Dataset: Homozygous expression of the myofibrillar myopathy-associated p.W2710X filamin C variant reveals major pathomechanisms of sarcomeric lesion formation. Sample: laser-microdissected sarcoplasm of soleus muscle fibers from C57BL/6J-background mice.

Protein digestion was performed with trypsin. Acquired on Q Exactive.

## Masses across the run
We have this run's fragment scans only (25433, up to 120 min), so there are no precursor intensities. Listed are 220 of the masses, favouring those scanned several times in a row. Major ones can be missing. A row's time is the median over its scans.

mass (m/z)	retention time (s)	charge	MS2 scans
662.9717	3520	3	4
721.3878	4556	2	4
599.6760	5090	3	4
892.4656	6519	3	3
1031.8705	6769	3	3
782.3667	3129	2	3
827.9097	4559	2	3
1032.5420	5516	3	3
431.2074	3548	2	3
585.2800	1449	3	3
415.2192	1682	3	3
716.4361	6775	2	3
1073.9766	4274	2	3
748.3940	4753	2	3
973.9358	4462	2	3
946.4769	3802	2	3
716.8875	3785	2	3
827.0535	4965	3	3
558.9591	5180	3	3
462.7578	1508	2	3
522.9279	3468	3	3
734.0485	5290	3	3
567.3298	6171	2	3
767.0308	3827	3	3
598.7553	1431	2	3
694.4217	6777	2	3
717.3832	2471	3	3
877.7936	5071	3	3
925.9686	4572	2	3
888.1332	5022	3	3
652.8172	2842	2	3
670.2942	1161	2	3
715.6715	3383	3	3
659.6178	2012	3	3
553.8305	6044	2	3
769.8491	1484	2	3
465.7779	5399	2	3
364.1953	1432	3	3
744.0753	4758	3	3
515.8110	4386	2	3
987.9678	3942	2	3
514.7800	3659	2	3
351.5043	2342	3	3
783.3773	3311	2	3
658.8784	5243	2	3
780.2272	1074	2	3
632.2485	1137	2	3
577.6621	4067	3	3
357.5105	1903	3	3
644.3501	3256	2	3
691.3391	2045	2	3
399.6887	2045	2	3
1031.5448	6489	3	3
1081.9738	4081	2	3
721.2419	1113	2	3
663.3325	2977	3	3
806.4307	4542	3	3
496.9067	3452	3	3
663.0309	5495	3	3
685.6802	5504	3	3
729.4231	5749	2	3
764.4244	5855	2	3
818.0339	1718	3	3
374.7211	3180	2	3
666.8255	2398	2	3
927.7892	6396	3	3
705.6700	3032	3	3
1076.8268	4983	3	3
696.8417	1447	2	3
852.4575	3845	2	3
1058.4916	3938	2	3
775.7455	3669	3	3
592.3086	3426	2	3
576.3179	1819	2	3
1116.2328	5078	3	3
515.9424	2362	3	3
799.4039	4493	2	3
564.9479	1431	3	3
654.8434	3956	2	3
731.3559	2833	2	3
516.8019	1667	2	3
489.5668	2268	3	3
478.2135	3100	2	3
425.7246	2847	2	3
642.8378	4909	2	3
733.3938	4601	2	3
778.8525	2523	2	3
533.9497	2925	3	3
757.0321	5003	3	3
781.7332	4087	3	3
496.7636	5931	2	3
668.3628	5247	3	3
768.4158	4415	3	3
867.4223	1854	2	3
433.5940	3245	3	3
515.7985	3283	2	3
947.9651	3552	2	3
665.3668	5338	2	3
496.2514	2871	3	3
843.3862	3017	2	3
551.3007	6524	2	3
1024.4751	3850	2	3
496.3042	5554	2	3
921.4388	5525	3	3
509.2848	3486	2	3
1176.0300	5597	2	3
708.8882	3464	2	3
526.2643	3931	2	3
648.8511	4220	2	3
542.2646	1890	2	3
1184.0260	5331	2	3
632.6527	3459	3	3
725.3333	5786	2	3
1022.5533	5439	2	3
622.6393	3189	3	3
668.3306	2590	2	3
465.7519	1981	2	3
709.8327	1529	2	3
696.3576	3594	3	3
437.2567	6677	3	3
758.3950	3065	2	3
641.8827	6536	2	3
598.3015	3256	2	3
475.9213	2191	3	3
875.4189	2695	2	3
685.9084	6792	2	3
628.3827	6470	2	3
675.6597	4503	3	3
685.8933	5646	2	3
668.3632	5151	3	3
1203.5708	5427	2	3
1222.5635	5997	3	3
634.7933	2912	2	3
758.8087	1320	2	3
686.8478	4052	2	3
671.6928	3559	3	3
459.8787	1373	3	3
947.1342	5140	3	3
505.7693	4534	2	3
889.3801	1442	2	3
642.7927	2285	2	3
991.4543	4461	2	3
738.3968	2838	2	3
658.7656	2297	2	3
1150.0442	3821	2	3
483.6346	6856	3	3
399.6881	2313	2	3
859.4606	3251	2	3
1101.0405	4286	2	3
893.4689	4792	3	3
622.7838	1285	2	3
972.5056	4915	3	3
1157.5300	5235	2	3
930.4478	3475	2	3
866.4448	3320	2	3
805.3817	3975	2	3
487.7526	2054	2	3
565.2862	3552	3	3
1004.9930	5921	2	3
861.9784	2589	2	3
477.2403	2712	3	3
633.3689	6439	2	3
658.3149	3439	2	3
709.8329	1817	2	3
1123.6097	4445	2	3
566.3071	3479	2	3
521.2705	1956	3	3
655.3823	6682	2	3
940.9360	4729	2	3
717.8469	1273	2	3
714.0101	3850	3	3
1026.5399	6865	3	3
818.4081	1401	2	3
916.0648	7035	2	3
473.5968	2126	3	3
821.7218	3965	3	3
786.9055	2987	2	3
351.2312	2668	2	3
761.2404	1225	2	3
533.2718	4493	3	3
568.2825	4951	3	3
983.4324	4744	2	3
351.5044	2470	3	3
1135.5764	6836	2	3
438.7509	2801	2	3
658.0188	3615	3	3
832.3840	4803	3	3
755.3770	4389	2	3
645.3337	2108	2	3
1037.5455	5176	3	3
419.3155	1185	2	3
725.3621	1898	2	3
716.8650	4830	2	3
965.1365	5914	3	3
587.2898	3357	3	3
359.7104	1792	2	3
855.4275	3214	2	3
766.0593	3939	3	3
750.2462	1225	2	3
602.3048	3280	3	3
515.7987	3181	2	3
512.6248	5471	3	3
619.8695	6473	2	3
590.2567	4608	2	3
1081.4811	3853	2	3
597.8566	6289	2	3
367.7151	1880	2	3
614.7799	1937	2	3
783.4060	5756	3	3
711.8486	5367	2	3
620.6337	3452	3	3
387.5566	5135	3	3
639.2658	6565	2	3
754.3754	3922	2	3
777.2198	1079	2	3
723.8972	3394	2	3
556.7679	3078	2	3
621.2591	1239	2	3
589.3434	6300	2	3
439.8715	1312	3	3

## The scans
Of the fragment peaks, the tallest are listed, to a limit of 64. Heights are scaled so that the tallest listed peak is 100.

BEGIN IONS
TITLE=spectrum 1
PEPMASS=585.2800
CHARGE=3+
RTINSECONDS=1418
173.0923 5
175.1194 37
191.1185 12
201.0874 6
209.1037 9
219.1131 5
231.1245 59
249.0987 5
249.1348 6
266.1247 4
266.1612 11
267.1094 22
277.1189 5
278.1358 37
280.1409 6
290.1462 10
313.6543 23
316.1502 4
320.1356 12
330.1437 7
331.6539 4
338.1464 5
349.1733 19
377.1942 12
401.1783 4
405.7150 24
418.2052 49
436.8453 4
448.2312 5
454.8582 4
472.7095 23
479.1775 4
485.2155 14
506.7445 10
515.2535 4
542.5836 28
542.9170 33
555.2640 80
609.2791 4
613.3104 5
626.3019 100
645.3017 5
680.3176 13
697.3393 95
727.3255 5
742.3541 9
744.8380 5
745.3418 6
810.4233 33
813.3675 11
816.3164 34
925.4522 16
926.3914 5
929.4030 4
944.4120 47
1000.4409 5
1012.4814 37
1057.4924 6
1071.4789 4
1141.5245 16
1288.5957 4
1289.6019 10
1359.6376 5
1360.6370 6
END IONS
Peak identities:
ion	m/z
y1 +R	175.1194
y2 +D	290.1462
y3 +Q	418.2052
y4 +H	555.2640
y4^2	278.1358
y5 +A	626.3019
y5^2	313.6543
y6 +A	697.3393
y6^2	349.1733
y7 +L	810.4233
y7^2	405.7150
y8 +D	925.4522
y9 +S	1012.4814
y9^2	506.7445
y10 +E	1141.5245
y11 +F	1288.5957
y12 +A	1359.6376
y12^2	680.3176
y13^2 +E	744.8380
y14^2 +H	813.3675
y14^3	542.5836
b2 +KH	266.1612
b5 +EAF	613.3104
b6 +E	742.3541
b8 +SD	944.4120
b8^2	472.7095
b9 +L	1057.4924
y3-NH3	401.1783
y5-NH3	609.2791
b2-NH3	249.1348
b3-H2O	377.1942
b4-H2O	448.2312
int. EA-CO	173.0923
int. AF-CO	191.1185
int. EA	201.0874
int. AH	209.1037
int. AF	219.1131
int. HE-H2O	249.0987
int. HQ	266.1247
int. HE	267.1094
int. FE	277.1189
int. AAH	280.1409
int. SDL	316.1502
int. HEA-H2O	320.1356
int. HEA	338.1464
int. FESD	479.1775
int. HEAF	485.2155
y14^3 isotope	542.9170
y13^2 isotope	745.3418
y12 isotope	1360.6370
Ranked matches:
#1 KHEAFESDLAAHQDR: 0.99
From: Alpha-actinin-2 (Actn2, Q9JI91) (or a close relative)

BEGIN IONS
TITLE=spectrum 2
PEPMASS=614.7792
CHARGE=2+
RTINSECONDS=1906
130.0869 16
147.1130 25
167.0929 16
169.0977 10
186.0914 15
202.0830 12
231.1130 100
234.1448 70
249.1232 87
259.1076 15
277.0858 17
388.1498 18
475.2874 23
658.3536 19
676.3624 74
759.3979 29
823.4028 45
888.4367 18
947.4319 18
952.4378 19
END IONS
Peak identities:
ion	m/z
y1 +K	147.1130
y2 +S	234.1448
y4 +LQ	475.2874
y6 +SN	676.3624
y7 +M[+15.9949]	823.4028
y8 +E	952.4378
y1-NH3	130.0869
y6-H2O	658.3536
y7-CH4SO	759.3979
y8-CH4SO	888.4367
b2-H2O	259.1076
b3-H2O	388.1498
a2	249.1232
int. SN	202.0830
int. EM[+15.9949]	277.0858
Ranked matches:
#1 EFEM[+15.9949]SNLQSK: 0.99
From: Myosin-2 (Myh2, G3UW82) (or a close relative)

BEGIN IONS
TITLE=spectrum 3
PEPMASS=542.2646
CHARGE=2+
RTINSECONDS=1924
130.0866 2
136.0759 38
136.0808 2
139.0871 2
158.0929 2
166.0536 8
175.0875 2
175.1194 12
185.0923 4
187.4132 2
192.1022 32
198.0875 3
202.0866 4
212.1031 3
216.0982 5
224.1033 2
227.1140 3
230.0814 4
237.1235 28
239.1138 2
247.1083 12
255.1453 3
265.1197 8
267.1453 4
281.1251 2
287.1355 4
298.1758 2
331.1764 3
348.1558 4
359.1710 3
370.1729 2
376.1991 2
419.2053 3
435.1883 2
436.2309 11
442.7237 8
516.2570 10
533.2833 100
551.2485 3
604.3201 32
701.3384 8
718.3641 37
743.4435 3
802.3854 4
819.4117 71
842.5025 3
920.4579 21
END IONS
Peak identities:
ion	m/z
y1 +R	175.1194
y4 +GGF	436.2309
y5 +P	533.2833
y5^2	267.1453
y6 +A	604.3201
y7 +N	718.3641
y8 +T	819.4117
y9 +T	920.4579
b2 +YT	265.1197
b5 +TNA	551.2485
y1-NH3	158.0929
y4-NH3	419.2053
y5-NH3	516.2570
y7-NH3	701.3384
y8-NH3	802.3854
b2-H2O	247.1083
b3-H2O	348.1558
a2	237.1235
int. TN-H2O	198.0875
int. PGG	212.1031
int. TN	216.0982
int. TNA	287.1355
int. PGGF	359.1710
imm. Y	136.0759
Ranked matches:
#1 YTTNAPGGFR: 0.99
From: Synaptopodin (Synpo, Q8CC35)

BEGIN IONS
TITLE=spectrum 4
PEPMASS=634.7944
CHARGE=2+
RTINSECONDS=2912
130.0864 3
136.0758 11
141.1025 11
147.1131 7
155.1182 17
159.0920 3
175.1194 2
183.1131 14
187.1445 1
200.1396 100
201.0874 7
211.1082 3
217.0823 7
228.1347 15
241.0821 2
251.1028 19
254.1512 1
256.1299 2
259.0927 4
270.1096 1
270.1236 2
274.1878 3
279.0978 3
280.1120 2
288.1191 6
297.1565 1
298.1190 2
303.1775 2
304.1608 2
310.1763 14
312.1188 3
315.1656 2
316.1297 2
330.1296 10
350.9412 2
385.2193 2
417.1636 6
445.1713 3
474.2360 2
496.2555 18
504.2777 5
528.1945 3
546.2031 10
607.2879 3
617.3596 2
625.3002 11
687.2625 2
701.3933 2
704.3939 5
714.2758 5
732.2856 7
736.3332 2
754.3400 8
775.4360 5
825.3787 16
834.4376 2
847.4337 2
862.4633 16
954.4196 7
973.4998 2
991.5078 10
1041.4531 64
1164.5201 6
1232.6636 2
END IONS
Peak identities:
ion	m/z
y1 +K	147.1131
y2 +Y	310.1763
y3 +W	496.2555
y4 +E	625.3002
y5 +E	754.3400
y6 +A	825.3787
y7 +E	954.4196
y8 +S	1041.4531
b2 +NI	228.1347
b3 +S	315.1656
y1-NH3	130.0864
y4-H2O	607.2879
y5-H2O	736.3332
b2-NH3	211.1082
b3-H2O	297.1565
a2	200.1396
int. EA	201.0874
int. SE	217.0823
int. EE-H2O	241.0821
int. EE	259.0927
int. SEA-H2O	270.1096
int. SEA	288.1191
int. EW-H2O	298.1190
int. EAE-H2O	312.1188
int. EW	316.1297
int. EAE	330.1296
int. SEAE	417.1636
int. EEW	445.1713
imm. Y	136.0758
imm. W	159.0920
Ranked matches:
#1 NISEAEEWYK: 0.99
From: Desmin (Des, P31001)

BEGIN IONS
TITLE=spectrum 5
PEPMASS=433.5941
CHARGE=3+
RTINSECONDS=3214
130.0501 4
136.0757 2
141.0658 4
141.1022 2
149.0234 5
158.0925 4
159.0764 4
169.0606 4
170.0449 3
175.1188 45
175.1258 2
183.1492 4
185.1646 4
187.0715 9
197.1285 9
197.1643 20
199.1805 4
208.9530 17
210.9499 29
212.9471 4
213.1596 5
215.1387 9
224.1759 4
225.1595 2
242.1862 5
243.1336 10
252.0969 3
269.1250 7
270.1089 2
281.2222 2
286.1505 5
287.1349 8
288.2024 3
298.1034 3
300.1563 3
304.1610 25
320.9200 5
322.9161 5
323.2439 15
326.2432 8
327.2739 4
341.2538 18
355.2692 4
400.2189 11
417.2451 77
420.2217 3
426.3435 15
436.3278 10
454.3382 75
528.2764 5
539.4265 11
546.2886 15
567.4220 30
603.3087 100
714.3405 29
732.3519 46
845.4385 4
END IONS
Peak identities:
ion	m/z
y1 +R	175.1188
y2 +E	304.1610
y3 +L	417.2451
y4 +E	546.2886
y5 +G	603.3087
y6 +E	732.3519
y7 +L	845.4385
b2 +KL	242.1862
b3 +V	341.2538
b4 +I	454.3382
b5 +L	567.4220
y1-NH3	158.0925
y2-H2O	286.1505
y2-NH3	287.1349
y3-NH3	400.2189
y4-H2O	528.2764
y6-H2O	714.3405
b2-H2O	224.1759
b2-NH3	225.1595
b3-H2O	323.2439
b4-H2O	436.3278
a4	426.3435
a5	539.4265
int. EG-CO	159.0764
int. EG-H2O	169.0606
int. LV-CO	185.1646
int. EG	187.0715
int. LV	213.1596
int. LE-CO	215.1387
int. LE	243.1336
int. LEG	300.1563
int. LVI	326.2432
Ranked matches:
#1 KLVILEGELER: 0.99
From: Tropomyosin beta chain (Tpm2, P58774)

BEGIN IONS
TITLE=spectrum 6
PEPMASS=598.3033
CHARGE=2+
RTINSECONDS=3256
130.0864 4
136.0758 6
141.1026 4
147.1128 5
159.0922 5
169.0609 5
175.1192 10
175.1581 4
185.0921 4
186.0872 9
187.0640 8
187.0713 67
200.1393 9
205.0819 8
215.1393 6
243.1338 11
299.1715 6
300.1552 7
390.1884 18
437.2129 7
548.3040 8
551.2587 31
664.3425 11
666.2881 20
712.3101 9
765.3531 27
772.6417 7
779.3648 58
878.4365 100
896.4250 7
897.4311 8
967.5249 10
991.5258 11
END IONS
Peak identities:
ion	m/z
y2 +EG	205.0819
b3 +LGE	300.1552
b4 +H	437.2129
b5 +N	551.2587
b6 +I	664.3425
b7 +D	779.3648
b7^2	390.1884
b8 +V	878.4365
b9 +L	991.5258
y2-H2O	187.0713
int. LE-CO	215.1393
int. LE	243.1338
Ranked matches:
#1 LGEHNIDVLEG: 0.99
From: Trypsin (P00761, Sus scrofa), a common contaminant

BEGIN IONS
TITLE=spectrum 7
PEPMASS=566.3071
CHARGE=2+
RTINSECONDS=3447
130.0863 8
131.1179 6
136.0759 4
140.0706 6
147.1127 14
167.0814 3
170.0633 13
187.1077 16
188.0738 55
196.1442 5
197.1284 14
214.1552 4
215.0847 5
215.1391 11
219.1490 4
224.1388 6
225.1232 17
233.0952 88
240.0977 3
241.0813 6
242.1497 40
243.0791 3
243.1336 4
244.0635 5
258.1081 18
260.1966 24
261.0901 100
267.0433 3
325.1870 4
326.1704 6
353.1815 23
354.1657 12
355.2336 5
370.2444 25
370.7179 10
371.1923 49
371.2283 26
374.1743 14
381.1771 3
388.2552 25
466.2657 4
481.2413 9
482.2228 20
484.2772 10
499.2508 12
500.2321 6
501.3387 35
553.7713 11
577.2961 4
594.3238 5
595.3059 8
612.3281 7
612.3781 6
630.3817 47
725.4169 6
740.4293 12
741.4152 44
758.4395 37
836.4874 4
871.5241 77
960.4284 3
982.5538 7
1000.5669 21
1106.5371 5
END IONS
Peak identities:
ion	m/z
y1 +K	147.1127
y2 +L	260.1966
y3 +Q	388.2552
y4 +I	501.3387
y5 +E	630.3817
y6 +Q	758.4395
y7 +L	871.5241
y8 +E	1000.5669
b2 +ME	261.0901
b3 +L	374.1743
y1-NH3	130.0863
y3-H2O	370.2444
y3-NH3	371.2283
y6-H2O	740.4293
y6-NH3	741.4152
y6-H2O^2	370.7179
y8-H2O	982.5538
b2-H2O	243.0791
a2	233.0952
int. LQ-CO	214.1552
int. EL-CO	215.1391
int. EL-H2O	225.1232
int. QE-H2O	240.0977
int. LQ	242.1497
int. EL	243.1336
int. QE	258.1081
int. ELQ-H2O	353.1815
int. IQL	355.2336
int. ELQ	371.1923
int. LQEI	484.2772
int. QEIQ	499.2508
int. ELQE	500.2321
Ranked matches:
#1 MELQEIQLK: 0.50
#2 MEIQEIQLK: 0.50
From: Tropomyosin alpha-3 chain (Tpm3, P21107) (or a close relative)

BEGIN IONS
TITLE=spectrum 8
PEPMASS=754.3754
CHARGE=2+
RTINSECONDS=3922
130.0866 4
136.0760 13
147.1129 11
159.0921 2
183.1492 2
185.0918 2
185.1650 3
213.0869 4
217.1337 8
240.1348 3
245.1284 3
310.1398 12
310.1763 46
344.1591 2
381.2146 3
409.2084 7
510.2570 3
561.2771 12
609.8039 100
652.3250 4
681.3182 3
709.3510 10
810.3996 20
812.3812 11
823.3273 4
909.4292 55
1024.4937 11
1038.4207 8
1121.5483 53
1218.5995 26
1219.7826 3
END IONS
Peak identities:
ion	m/z
y1 +K	147.1129
y2 +Y	310.1763
y5 +NLD	652.3250
y6 +G	709.3510
y7 +T	810.3996
y9 +DV	1024.4937
y10 +P	1121.5483
y10^2	561.2771
y11 +P	1218.5995
y11^2	609.8039
y1-NH3	130.0866
int. PD-CO	185.0918
int. PD	213.0869
int. FP-CO	217.1337
int. FP	245.1284
int. PPD	310.1398
int. PPDV	409.2084
int. PPDVT	510.2570
imm. Y	136.0760
Ranked matches:
#1 AAFPPDVTGNLDYK: 0.99
From: Myosin regulatory light chain 2, ventricular/cardiac muscle isoform (Myl2, P51667)

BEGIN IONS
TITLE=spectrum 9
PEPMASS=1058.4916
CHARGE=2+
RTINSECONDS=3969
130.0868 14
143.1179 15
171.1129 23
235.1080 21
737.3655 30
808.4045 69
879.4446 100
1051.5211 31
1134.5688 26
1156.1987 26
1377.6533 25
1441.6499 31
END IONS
Peak identities:
ion	m/z
y7	737.3655
y8 +A	808.4045
y9 +A	879.4446
y11 +AT	1051.5211
y14 +NEM[+15.9949]	1441.6499
b2 +VA	171.1129
y1-NH3	130.0868
y12-CH4SO	1134.5688
y14-CH4SO	1377.6533
a2	143.1179
Ranked matches:
#1 VALDFENEM[+15.9949]ATAASSSSLEK: 0.90
From: Actin, alpha skeletal muscle (Acta1, P68134) (or a close relative)

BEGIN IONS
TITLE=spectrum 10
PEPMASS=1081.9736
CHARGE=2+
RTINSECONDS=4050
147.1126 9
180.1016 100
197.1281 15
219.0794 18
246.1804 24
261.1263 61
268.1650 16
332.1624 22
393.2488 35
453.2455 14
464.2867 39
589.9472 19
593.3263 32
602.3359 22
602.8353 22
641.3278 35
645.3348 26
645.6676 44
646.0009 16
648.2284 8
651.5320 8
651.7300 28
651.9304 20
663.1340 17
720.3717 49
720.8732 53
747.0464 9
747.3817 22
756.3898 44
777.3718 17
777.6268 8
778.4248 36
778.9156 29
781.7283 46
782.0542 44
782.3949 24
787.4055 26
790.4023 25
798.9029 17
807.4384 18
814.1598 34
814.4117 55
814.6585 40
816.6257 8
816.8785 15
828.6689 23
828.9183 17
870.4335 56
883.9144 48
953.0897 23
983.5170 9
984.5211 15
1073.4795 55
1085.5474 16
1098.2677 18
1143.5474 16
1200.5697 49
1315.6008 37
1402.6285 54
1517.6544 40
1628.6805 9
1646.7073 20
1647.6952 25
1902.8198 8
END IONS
Peak identities:
ion	m/z
y1 +K	147.1126
y2 +V	246.1804
y3 +F	393.2488
y4 +A	464.2867
y5 +E	593.3263
y6 +Y	756.3898
y7 +N	870.4335
y8 +I	983.5170
y9 +C[+57.0215]	1143.5474
y10 +G	1200.5697
y11 +N[+0.9840]	1315.6008
y12 +S	1402.6285
y13 +D	1517.6544
y14 +E	1646.7073
y17 +AGQ	1902.8198
b2 +LM[+15.9949]	261.1263
b3 +A	332.1624
y14-H2O	1628.6805
b2-CH4SO	197.1281
b3-CH4SO	268.1650
b5-CH4SO	453.2455
Ranked matches:
#1 LM[+15.9949]AGQEDSN[+0.9840]GC[+57.0215]INYEAFVK: 0.99
From: Myosin light chain 3 (Myl3, P09542)

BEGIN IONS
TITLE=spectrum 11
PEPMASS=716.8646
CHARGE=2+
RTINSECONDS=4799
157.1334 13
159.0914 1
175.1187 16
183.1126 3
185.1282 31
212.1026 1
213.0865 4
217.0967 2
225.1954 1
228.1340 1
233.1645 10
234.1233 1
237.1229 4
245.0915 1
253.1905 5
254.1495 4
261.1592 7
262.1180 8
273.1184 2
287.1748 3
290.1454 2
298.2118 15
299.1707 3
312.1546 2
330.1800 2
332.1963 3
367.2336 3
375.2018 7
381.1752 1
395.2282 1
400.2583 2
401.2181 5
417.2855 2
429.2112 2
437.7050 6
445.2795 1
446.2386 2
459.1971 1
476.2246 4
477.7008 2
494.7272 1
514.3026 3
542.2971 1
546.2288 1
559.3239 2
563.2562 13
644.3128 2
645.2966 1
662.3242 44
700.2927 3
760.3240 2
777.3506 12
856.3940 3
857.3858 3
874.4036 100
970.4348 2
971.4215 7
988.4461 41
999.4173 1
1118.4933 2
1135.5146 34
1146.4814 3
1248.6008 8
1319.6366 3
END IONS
Peak identities:
ion	m/z
y1 +R	175.1187
y2 +D	290.1454
y3 +W	476.2246
y4 +S	563.2562
y5 +V	662.3242
y6 +D	777.3506
y7 +P	874.4036
y7^2	437.7050
y8 +N	988.4461
y8^2	494.7272
y9 +F	1135.5146
y10 +L	1248.6008
y11 +A	1319.6366
b2 +LA	185.1282
b3 +L	298.2118
b4 +F	445.2795
b5 +N	559.3239
y2-NH3	273.1184
y3-NH3	459.1971
y4-NH3	546.2288
y5-H2O	644.3128
y5-NH3	645.2966
y6-NH3	760.3240
y7-H2O	856.3940
y8-H2O	970.4348
y8-NH3	971.4215
y9-NH3	1118.4933
b5-NH3	542.2971
a2	157.1334
a4	417.2855
int. NP	212.1026
int. PD	213.0865
int. LF-CO	233.1645
int. FN-CO	234.1233
int. LF	261.1592
int. FN	262.1180
int. PDV	312.1546
int. ALF	332.1963
int. LFN	375.2018
int. ALFN	446.2386
int. PDVSWD	700.2927
imm. W	159.0914
Ranked matches:
#1 LALFNPDVSWDR: 0.99
From: Cytochrome c oxidase subunit NDUFA4 (Ndufa4, Q62425)

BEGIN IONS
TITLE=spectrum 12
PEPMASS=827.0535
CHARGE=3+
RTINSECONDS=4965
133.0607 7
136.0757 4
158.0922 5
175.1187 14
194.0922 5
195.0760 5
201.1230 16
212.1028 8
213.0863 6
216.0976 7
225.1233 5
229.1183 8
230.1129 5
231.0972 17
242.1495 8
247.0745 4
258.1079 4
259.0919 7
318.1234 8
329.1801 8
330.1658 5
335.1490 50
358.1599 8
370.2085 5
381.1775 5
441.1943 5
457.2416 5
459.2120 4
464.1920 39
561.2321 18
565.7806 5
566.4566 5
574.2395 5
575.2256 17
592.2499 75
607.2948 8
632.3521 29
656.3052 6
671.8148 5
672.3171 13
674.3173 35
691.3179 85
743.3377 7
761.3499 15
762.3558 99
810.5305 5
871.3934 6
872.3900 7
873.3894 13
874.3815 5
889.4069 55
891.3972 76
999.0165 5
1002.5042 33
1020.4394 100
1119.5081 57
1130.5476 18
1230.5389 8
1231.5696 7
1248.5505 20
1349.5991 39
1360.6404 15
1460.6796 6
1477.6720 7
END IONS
Peak identities:
ion	m/z
y1 +R	175.1187
y2 +C[+57.0215]	335.1490
y3 +E	464.1920
y4 +Q	592.2499
y5 +V	691.3179
y6 +A	762.3558
y7 +E	891.3972
y8 +E	1020.4394
y9 +V	1119.5081
y10 +E	1248.5505
y11 +T	1349.5991
b5	561.2321
b6 +L	674.3173
b7 +S	761.3499
b7^2	381.1775
b8 +Q	889.4069
b10 +LQ	1130.5476
b10^2	565.7806
b12 +TE	1360.6404
y1-NH3	158.0922
y2-NH3	318.1234
y4-H2O	574.2395
y4-NH3	575.2256
y7-H2O	873.3894
y10-H2O	1230.5389
b6-H2O	656.3052
b7-H2O	743.3377
b8-H2O	871.3934
b11-H2O^2	607.2948
b12-H2O^2	671.8148
int. LS	201.1230
int. QT-H2O	212.1028
int. TE-H2O	213.0863
int. SQ	216.0976
int. DL	229.1183
int. QT	230.1129
int. TE	231.0972
int. QL	242.1495
int. MD	247.0745
int. QE	258.1079
int. EE	259.0919
int. LSQ	329.1801
int. TEV	330.1658
int. EVE	358.1599
int. QLQ	370.2085
int. SQLQ	457.2416
b8-H2O isotope	872.3900
Ranked matches:
#1 KMDADLSQLQTEVEEAVQEC[+57.0215]R: 0.99
From: Myosin-7 (Myh7, Q91Z83)

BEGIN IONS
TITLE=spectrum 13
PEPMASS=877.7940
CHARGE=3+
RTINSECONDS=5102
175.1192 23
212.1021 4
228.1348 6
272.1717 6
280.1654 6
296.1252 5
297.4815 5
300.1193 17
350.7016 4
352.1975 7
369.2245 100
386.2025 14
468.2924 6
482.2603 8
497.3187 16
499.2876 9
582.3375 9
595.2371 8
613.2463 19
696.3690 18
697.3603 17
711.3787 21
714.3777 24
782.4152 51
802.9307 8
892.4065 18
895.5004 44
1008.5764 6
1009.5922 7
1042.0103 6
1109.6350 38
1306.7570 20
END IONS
Peak identities:
ion	m/z
y1 +R	175.1192
y2 +P	272.1717
y3 +P	369.2245
y4 +V	468.2924
y5 +N	582.3375
y6 +E	711.3787
y7 +A	782.4152
y8 +L	895.5004
y9 +I	1008.5764
y10 +T	1109.6350
y15^2	802.9307
b4	386.2025
b5 +I	499.2876
b7 +SQ	714.3777
y3-NH3	352.1975
b5-NH3	482.2603
b7-H2O	696.3690
int. NI	228.1348
int. PSD	300.1193
int. PSEPSD	613.2463
Ranked matches:
#1 TAVNISQPSEPSDPVTILAENVPPR: 0.99
From: Titin (Ttn, A2ASS6)

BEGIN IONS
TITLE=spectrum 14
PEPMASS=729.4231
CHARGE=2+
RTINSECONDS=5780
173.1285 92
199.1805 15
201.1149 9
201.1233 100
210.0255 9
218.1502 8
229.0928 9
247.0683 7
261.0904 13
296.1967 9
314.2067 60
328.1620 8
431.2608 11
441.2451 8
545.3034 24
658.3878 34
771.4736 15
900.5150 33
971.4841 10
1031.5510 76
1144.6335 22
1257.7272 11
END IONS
Peak identities:
ion	m/z
y2 +AK	218.1502
y4 +NV	431.2608
y5 +N	545.3034
y6 +I	658.3878
y7 +L	771.4736
y8 +E	900.5150
y9 +M	1031.5510
y10 +I	1144.6335
y11 +L	1257.7272
b2 +TV	201.1233
b3 +L	314.2067
b3-H2O	296.1967
a2	173.1285
int. NN	229.0928
int. ME	261.0904
int. NNV	328.1620
int. INNV	441.2451
Ranked matches:
#1 TVLIMELINNVAK: 0.99
From: ATP synthase F(1) complex catalytic subunit beta, mitochondrial (Atp5f1b, P56480)

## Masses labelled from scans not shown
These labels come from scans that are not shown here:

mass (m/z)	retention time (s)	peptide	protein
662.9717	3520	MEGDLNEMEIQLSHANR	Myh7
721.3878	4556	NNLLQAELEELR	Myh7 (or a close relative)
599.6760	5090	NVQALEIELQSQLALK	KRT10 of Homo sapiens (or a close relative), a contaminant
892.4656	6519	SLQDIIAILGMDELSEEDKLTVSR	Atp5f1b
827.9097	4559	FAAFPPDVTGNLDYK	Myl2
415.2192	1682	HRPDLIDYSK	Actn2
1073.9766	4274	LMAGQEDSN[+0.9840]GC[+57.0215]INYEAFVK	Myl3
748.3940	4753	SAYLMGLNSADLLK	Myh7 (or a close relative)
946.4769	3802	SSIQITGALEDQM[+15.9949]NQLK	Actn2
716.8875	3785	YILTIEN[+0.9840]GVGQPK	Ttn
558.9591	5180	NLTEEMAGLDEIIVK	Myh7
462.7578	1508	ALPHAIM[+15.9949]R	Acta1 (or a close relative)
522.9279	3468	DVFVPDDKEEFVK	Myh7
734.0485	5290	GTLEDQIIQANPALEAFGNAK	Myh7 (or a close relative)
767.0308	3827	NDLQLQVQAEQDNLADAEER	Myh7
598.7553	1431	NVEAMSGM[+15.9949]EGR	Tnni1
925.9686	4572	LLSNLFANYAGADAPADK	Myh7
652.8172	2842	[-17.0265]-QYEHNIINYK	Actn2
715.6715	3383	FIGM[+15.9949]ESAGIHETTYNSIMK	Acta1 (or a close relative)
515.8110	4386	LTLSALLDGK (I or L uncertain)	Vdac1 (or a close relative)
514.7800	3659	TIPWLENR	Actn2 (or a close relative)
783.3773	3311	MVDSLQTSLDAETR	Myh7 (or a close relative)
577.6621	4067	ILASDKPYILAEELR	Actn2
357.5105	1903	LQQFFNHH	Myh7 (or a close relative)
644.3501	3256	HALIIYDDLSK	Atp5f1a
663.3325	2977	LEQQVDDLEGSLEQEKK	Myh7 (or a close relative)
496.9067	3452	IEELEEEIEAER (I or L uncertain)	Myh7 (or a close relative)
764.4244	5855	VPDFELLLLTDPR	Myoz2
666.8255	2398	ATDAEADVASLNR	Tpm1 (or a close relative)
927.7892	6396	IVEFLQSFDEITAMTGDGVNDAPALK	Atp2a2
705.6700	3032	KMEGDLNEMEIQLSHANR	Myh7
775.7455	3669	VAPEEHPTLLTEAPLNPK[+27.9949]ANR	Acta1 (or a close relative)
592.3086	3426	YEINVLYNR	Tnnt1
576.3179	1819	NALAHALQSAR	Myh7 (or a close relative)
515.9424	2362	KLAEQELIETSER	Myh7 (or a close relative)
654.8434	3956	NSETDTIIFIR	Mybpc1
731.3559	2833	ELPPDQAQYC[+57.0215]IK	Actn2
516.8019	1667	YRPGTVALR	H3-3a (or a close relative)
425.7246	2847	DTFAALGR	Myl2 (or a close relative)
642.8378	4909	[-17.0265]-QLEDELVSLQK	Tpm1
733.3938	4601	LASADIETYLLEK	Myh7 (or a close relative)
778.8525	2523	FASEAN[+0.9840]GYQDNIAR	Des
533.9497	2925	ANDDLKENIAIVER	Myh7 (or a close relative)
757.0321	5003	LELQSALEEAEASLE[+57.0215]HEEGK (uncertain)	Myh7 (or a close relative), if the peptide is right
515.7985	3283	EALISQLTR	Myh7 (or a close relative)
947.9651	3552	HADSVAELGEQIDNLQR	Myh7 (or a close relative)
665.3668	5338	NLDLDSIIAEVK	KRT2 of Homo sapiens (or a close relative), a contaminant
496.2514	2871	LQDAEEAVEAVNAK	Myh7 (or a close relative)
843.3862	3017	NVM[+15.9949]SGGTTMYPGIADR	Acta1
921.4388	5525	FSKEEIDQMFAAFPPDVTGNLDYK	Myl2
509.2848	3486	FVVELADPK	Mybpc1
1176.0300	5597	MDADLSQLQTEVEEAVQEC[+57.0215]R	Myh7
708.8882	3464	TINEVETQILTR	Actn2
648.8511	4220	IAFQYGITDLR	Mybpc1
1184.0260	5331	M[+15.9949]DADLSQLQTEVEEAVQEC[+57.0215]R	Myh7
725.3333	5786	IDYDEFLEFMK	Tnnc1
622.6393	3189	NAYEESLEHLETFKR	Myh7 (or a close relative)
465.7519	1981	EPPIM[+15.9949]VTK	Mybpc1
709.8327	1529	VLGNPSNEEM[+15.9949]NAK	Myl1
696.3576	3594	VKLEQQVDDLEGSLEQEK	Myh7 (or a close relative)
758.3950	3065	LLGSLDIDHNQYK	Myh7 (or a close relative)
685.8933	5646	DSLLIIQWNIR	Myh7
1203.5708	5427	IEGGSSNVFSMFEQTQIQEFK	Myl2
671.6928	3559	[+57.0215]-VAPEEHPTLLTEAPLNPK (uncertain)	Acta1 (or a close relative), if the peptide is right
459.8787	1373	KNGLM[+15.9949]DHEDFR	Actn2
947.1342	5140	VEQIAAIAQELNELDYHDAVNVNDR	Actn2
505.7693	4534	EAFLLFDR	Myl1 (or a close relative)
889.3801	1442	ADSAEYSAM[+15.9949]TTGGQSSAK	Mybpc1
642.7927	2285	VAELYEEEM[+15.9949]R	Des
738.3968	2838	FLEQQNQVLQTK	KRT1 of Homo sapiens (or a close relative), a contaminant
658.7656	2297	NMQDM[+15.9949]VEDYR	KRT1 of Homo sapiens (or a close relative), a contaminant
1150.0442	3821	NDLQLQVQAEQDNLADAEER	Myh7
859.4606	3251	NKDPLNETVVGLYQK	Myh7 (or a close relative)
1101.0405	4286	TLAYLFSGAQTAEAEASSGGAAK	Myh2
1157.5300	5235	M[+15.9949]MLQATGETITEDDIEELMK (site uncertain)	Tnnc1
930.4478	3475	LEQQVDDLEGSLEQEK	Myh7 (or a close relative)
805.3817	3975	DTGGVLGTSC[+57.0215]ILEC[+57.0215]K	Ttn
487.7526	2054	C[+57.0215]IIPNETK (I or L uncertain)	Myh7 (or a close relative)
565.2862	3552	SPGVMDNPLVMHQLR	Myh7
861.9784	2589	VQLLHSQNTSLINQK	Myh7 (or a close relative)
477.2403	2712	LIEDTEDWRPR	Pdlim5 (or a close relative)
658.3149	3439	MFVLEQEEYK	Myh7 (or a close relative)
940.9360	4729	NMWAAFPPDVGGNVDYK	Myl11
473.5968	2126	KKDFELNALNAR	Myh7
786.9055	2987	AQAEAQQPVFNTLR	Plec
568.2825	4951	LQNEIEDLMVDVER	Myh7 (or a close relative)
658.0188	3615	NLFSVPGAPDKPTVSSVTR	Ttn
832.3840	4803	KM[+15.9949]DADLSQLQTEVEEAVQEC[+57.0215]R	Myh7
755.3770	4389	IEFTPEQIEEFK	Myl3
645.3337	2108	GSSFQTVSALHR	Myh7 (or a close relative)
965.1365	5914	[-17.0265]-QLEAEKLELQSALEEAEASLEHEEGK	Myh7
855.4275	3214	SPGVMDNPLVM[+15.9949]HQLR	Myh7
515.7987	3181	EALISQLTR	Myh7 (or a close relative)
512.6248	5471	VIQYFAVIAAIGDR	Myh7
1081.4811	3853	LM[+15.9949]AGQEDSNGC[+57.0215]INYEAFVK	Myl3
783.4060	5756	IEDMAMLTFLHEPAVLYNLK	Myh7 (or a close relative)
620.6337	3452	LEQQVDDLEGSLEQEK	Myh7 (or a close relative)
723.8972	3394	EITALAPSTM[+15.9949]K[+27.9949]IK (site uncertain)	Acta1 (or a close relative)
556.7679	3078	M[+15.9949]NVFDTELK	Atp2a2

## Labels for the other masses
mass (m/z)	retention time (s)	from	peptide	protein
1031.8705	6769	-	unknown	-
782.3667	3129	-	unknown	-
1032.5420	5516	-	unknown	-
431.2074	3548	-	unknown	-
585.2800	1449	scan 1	KHEAFESDLAAHQDR	Actn2 (or a close relative)
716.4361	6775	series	probably an ethoxylated polymer, one of a series 44.026 Da apart in neutral mass	-
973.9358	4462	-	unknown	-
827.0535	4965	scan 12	KMDADLSQLQTEVEEAVQEC[+57.0215]R	Myh7
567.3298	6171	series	probably an ethoxylated polymer, one of a series 44.026 Da apart in neutral mass	-
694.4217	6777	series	probably an ethoxylated polymer, one of a series 44.026 Da apart in neutral mass	-
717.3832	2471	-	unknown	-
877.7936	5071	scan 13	TAVNISQPSEPSDPVTILAENVPPR	Ttn
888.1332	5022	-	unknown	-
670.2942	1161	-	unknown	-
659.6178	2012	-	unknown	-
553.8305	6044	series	probably an ethoxylated polymer, one of a series 44.026 Da apart in neutral mass	-
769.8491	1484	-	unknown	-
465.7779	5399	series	probably an ethoxylated polymer, one of a series 44.026 Da apart in neutral mass	-
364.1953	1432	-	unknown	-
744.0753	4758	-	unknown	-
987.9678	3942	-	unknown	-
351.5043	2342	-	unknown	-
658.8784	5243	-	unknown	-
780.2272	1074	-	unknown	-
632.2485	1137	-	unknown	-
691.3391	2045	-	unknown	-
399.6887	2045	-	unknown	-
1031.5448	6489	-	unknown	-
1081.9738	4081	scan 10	LM[+15.9949]AGQEDSN[+0.9840]GC[+57.0215]INYEAFVK	Myl3
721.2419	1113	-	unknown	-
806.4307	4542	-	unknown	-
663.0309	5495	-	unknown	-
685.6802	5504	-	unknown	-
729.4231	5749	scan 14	TVLIMELINNVAK	Atp5f1b
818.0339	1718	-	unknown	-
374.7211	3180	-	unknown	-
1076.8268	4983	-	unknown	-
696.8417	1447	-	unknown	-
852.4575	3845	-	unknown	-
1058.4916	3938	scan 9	VALDFENEM[+15.9949]ATAASSSSLEK	Acta1 (or a close relative)
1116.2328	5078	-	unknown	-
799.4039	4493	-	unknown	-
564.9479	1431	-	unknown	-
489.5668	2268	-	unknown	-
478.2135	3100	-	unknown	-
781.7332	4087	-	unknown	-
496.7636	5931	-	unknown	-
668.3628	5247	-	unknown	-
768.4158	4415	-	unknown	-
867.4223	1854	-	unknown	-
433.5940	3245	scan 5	KLVILEGELER	Tpm2
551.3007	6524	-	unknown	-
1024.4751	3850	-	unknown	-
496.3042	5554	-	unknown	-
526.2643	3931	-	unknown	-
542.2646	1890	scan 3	YTTNAPGGFR	Synpo
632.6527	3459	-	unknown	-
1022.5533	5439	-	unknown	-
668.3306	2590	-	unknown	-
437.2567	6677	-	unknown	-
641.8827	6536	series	probably an ethoxylated polymer, one of a series 44.026 Da apart in neutral mass	-
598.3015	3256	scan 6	LGEHNIDVLEG	Trypsin (P00761) of Sus scrofa, a contaminant
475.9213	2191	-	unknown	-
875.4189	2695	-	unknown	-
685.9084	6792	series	probably an ethoxylated polymer, one of a series 44.026 Da apart in neutral mass	-
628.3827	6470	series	probably an ethoxylated polymer, one of a series 44.026 Da apart in neutral mass	-
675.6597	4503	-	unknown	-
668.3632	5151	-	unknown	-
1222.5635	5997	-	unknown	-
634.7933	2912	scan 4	NISEAEEWYK	Des
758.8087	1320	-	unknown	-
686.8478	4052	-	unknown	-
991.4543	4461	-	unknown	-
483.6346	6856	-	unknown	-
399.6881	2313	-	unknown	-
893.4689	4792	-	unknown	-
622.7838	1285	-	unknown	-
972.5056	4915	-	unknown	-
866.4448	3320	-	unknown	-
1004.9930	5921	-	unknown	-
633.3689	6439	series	probably an ethoxylated polymer, one of a series 44.026 Da apart in neutral mass	-
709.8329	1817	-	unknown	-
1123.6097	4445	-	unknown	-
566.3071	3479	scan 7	MELQEIQLK (I or L uncertain)	Tpm3 (or a close relative)
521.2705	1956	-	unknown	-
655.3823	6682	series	probably an ethoxylated polymer, one of a series 44.026 Da apart in neutral mass	-
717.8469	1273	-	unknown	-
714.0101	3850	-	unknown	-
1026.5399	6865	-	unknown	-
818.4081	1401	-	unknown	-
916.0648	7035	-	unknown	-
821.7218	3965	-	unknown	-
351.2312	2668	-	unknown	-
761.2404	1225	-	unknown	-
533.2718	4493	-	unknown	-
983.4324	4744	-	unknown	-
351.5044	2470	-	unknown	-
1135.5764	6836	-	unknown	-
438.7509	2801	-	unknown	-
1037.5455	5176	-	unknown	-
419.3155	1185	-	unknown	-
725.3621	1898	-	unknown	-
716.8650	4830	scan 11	LALFNPDVSWDR	Ndufa4
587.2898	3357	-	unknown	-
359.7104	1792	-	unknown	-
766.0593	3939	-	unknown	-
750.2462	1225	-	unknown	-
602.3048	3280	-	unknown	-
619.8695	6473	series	probably an ethoxylated polymer, one of a series 44.026 Da apart in neutral mass	-
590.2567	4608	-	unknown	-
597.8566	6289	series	probably an ethoxylated polymer, one of a series 44.026 Da apart in neutral mass	-
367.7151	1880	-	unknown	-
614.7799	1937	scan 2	EFEM[+15.9949]SNLQSK	Myh2 (or a close relative)
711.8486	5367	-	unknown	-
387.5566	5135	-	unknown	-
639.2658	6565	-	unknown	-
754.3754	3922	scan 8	AAFPPDVTGNLDYK	Myl2
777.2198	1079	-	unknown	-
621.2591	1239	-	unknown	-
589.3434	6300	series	probably an ethoxylated polymer, one of a series 44.026 Da apart in neutral mass	-
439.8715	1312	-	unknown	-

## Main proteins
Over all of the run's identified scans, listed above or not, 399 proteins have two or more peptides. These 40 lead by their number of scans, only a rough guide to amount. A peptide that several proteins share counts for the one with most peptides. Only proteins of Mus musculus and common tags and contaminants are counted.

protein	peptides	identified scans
Titin (Ttn, A2ASS6)	1581	2301
Myosin-7 (Myh7, Q91Z83)	292	1427
Actin, alpha skeletal muscle (Acta1, P68134)	85	583
Nebulin (Neb, A0A571BF58)	278	366
Alpha-actinin-2 (Actn2, Q9JI91)	90	325
Myosin-2 (Myh2, G3UW82)	91	209
Myosin regulatory light chain 2, ventricular/cardiac muscle isoform (Myl2, P51667)	30	199
Myosin-binding protein C, slow-type (Mybpc1, Q6P6L5)	78	160
Trypsin (P00761, Sus scrofa), a common contaminant	25	151
Plectin (Plec, Q9QXS1)	119	138
Myosin light chain 3 (Myl3, P09542)	18	129
Filamin-C (Flnc, Q8VHX6)	93	124
Myomesin-1 (Myom1, Q62234)	85	115
Obscurin (Obscn, A2AAJ9)	102	111
Tropomyosin alpha-3 chain (Tpm3, P21107)	22	105
Sarcoplasmic/endoplasmic reticulum calcium ATPase 2 (Atp2a2, O55143)	36	91
Troponin T, slow skeletal muscle (Tnnt1, O88346)	21	89
ATP synthase F(1) complex subunit alpha, mitochondrial (Atp5f1a, Q03265)	40	88
Sarcoplasmic/endoplasmic reticulum calcium ATPase 1 (Atp2a1, Q8R429)	43	85
Keratin, type II cytoskeletal 1 (KRT1, P04264, Homo sapiens), a common contaminant	37	83
Myomesin-3 (Myom3, A2ABU4)	56	76
Keratin, type I cytoskeletal 9 (KRT9, P35527, Homo sapiens), a common contaminant	36	75
Keratin, type I cytoskeletal 10 (KRT10, P13645, Homo sapiens), a common contaminant	36	69
ADP/ATP translocase 1 (Slc25a4, P48962)	31	69
Desmin (Des, P31001)	25	68
Myoglobin (Mb, P04247)	22	67
ATP synthase F(1) complex catalytic subunit beta, mitochondrial (Atp5f1b, P56480)	29	61
Trifunctional enzyme subunit alpha, mitochondrial (Hadha, Q8BMS1)	32	58
Ryanodine receptor 1 (Ryr1, E9PZQ0)	50	52
Myosin light chain 1/3, skeletal muscle isoform (Myl1, P05977)	19	52
Tropomyosin beta chain (Tpm2, P58774)	9	47
Troponin C, slow skeletal and cardiac muscles (Tnnc1, P19123)	13	46
Myotilin (Myot, Q9JIF9)	28	45
Myosin regulatory light chain 11 (Myl11, P97457)	12	44
Troponin I, slow skeletal muscle (Tnni1, Q9WUZ5)	13	42
Keratin, type II cytoskeletal 2 epidermal (KRT2, P35908, Homo sapiens), a common contaminant	27	39
Non-selective voltage-gated ion channel VDAC1 (Vdac1, Q60932)	21	39
Troponin T, fast skeletal muscle (Tnnt3, Q9QZ47)	17	39
Aspartate aminotransferase, mitochondrial (Got2, P05202)	27	38
Myosin-1 (Myh1, Q5SX40)	23	36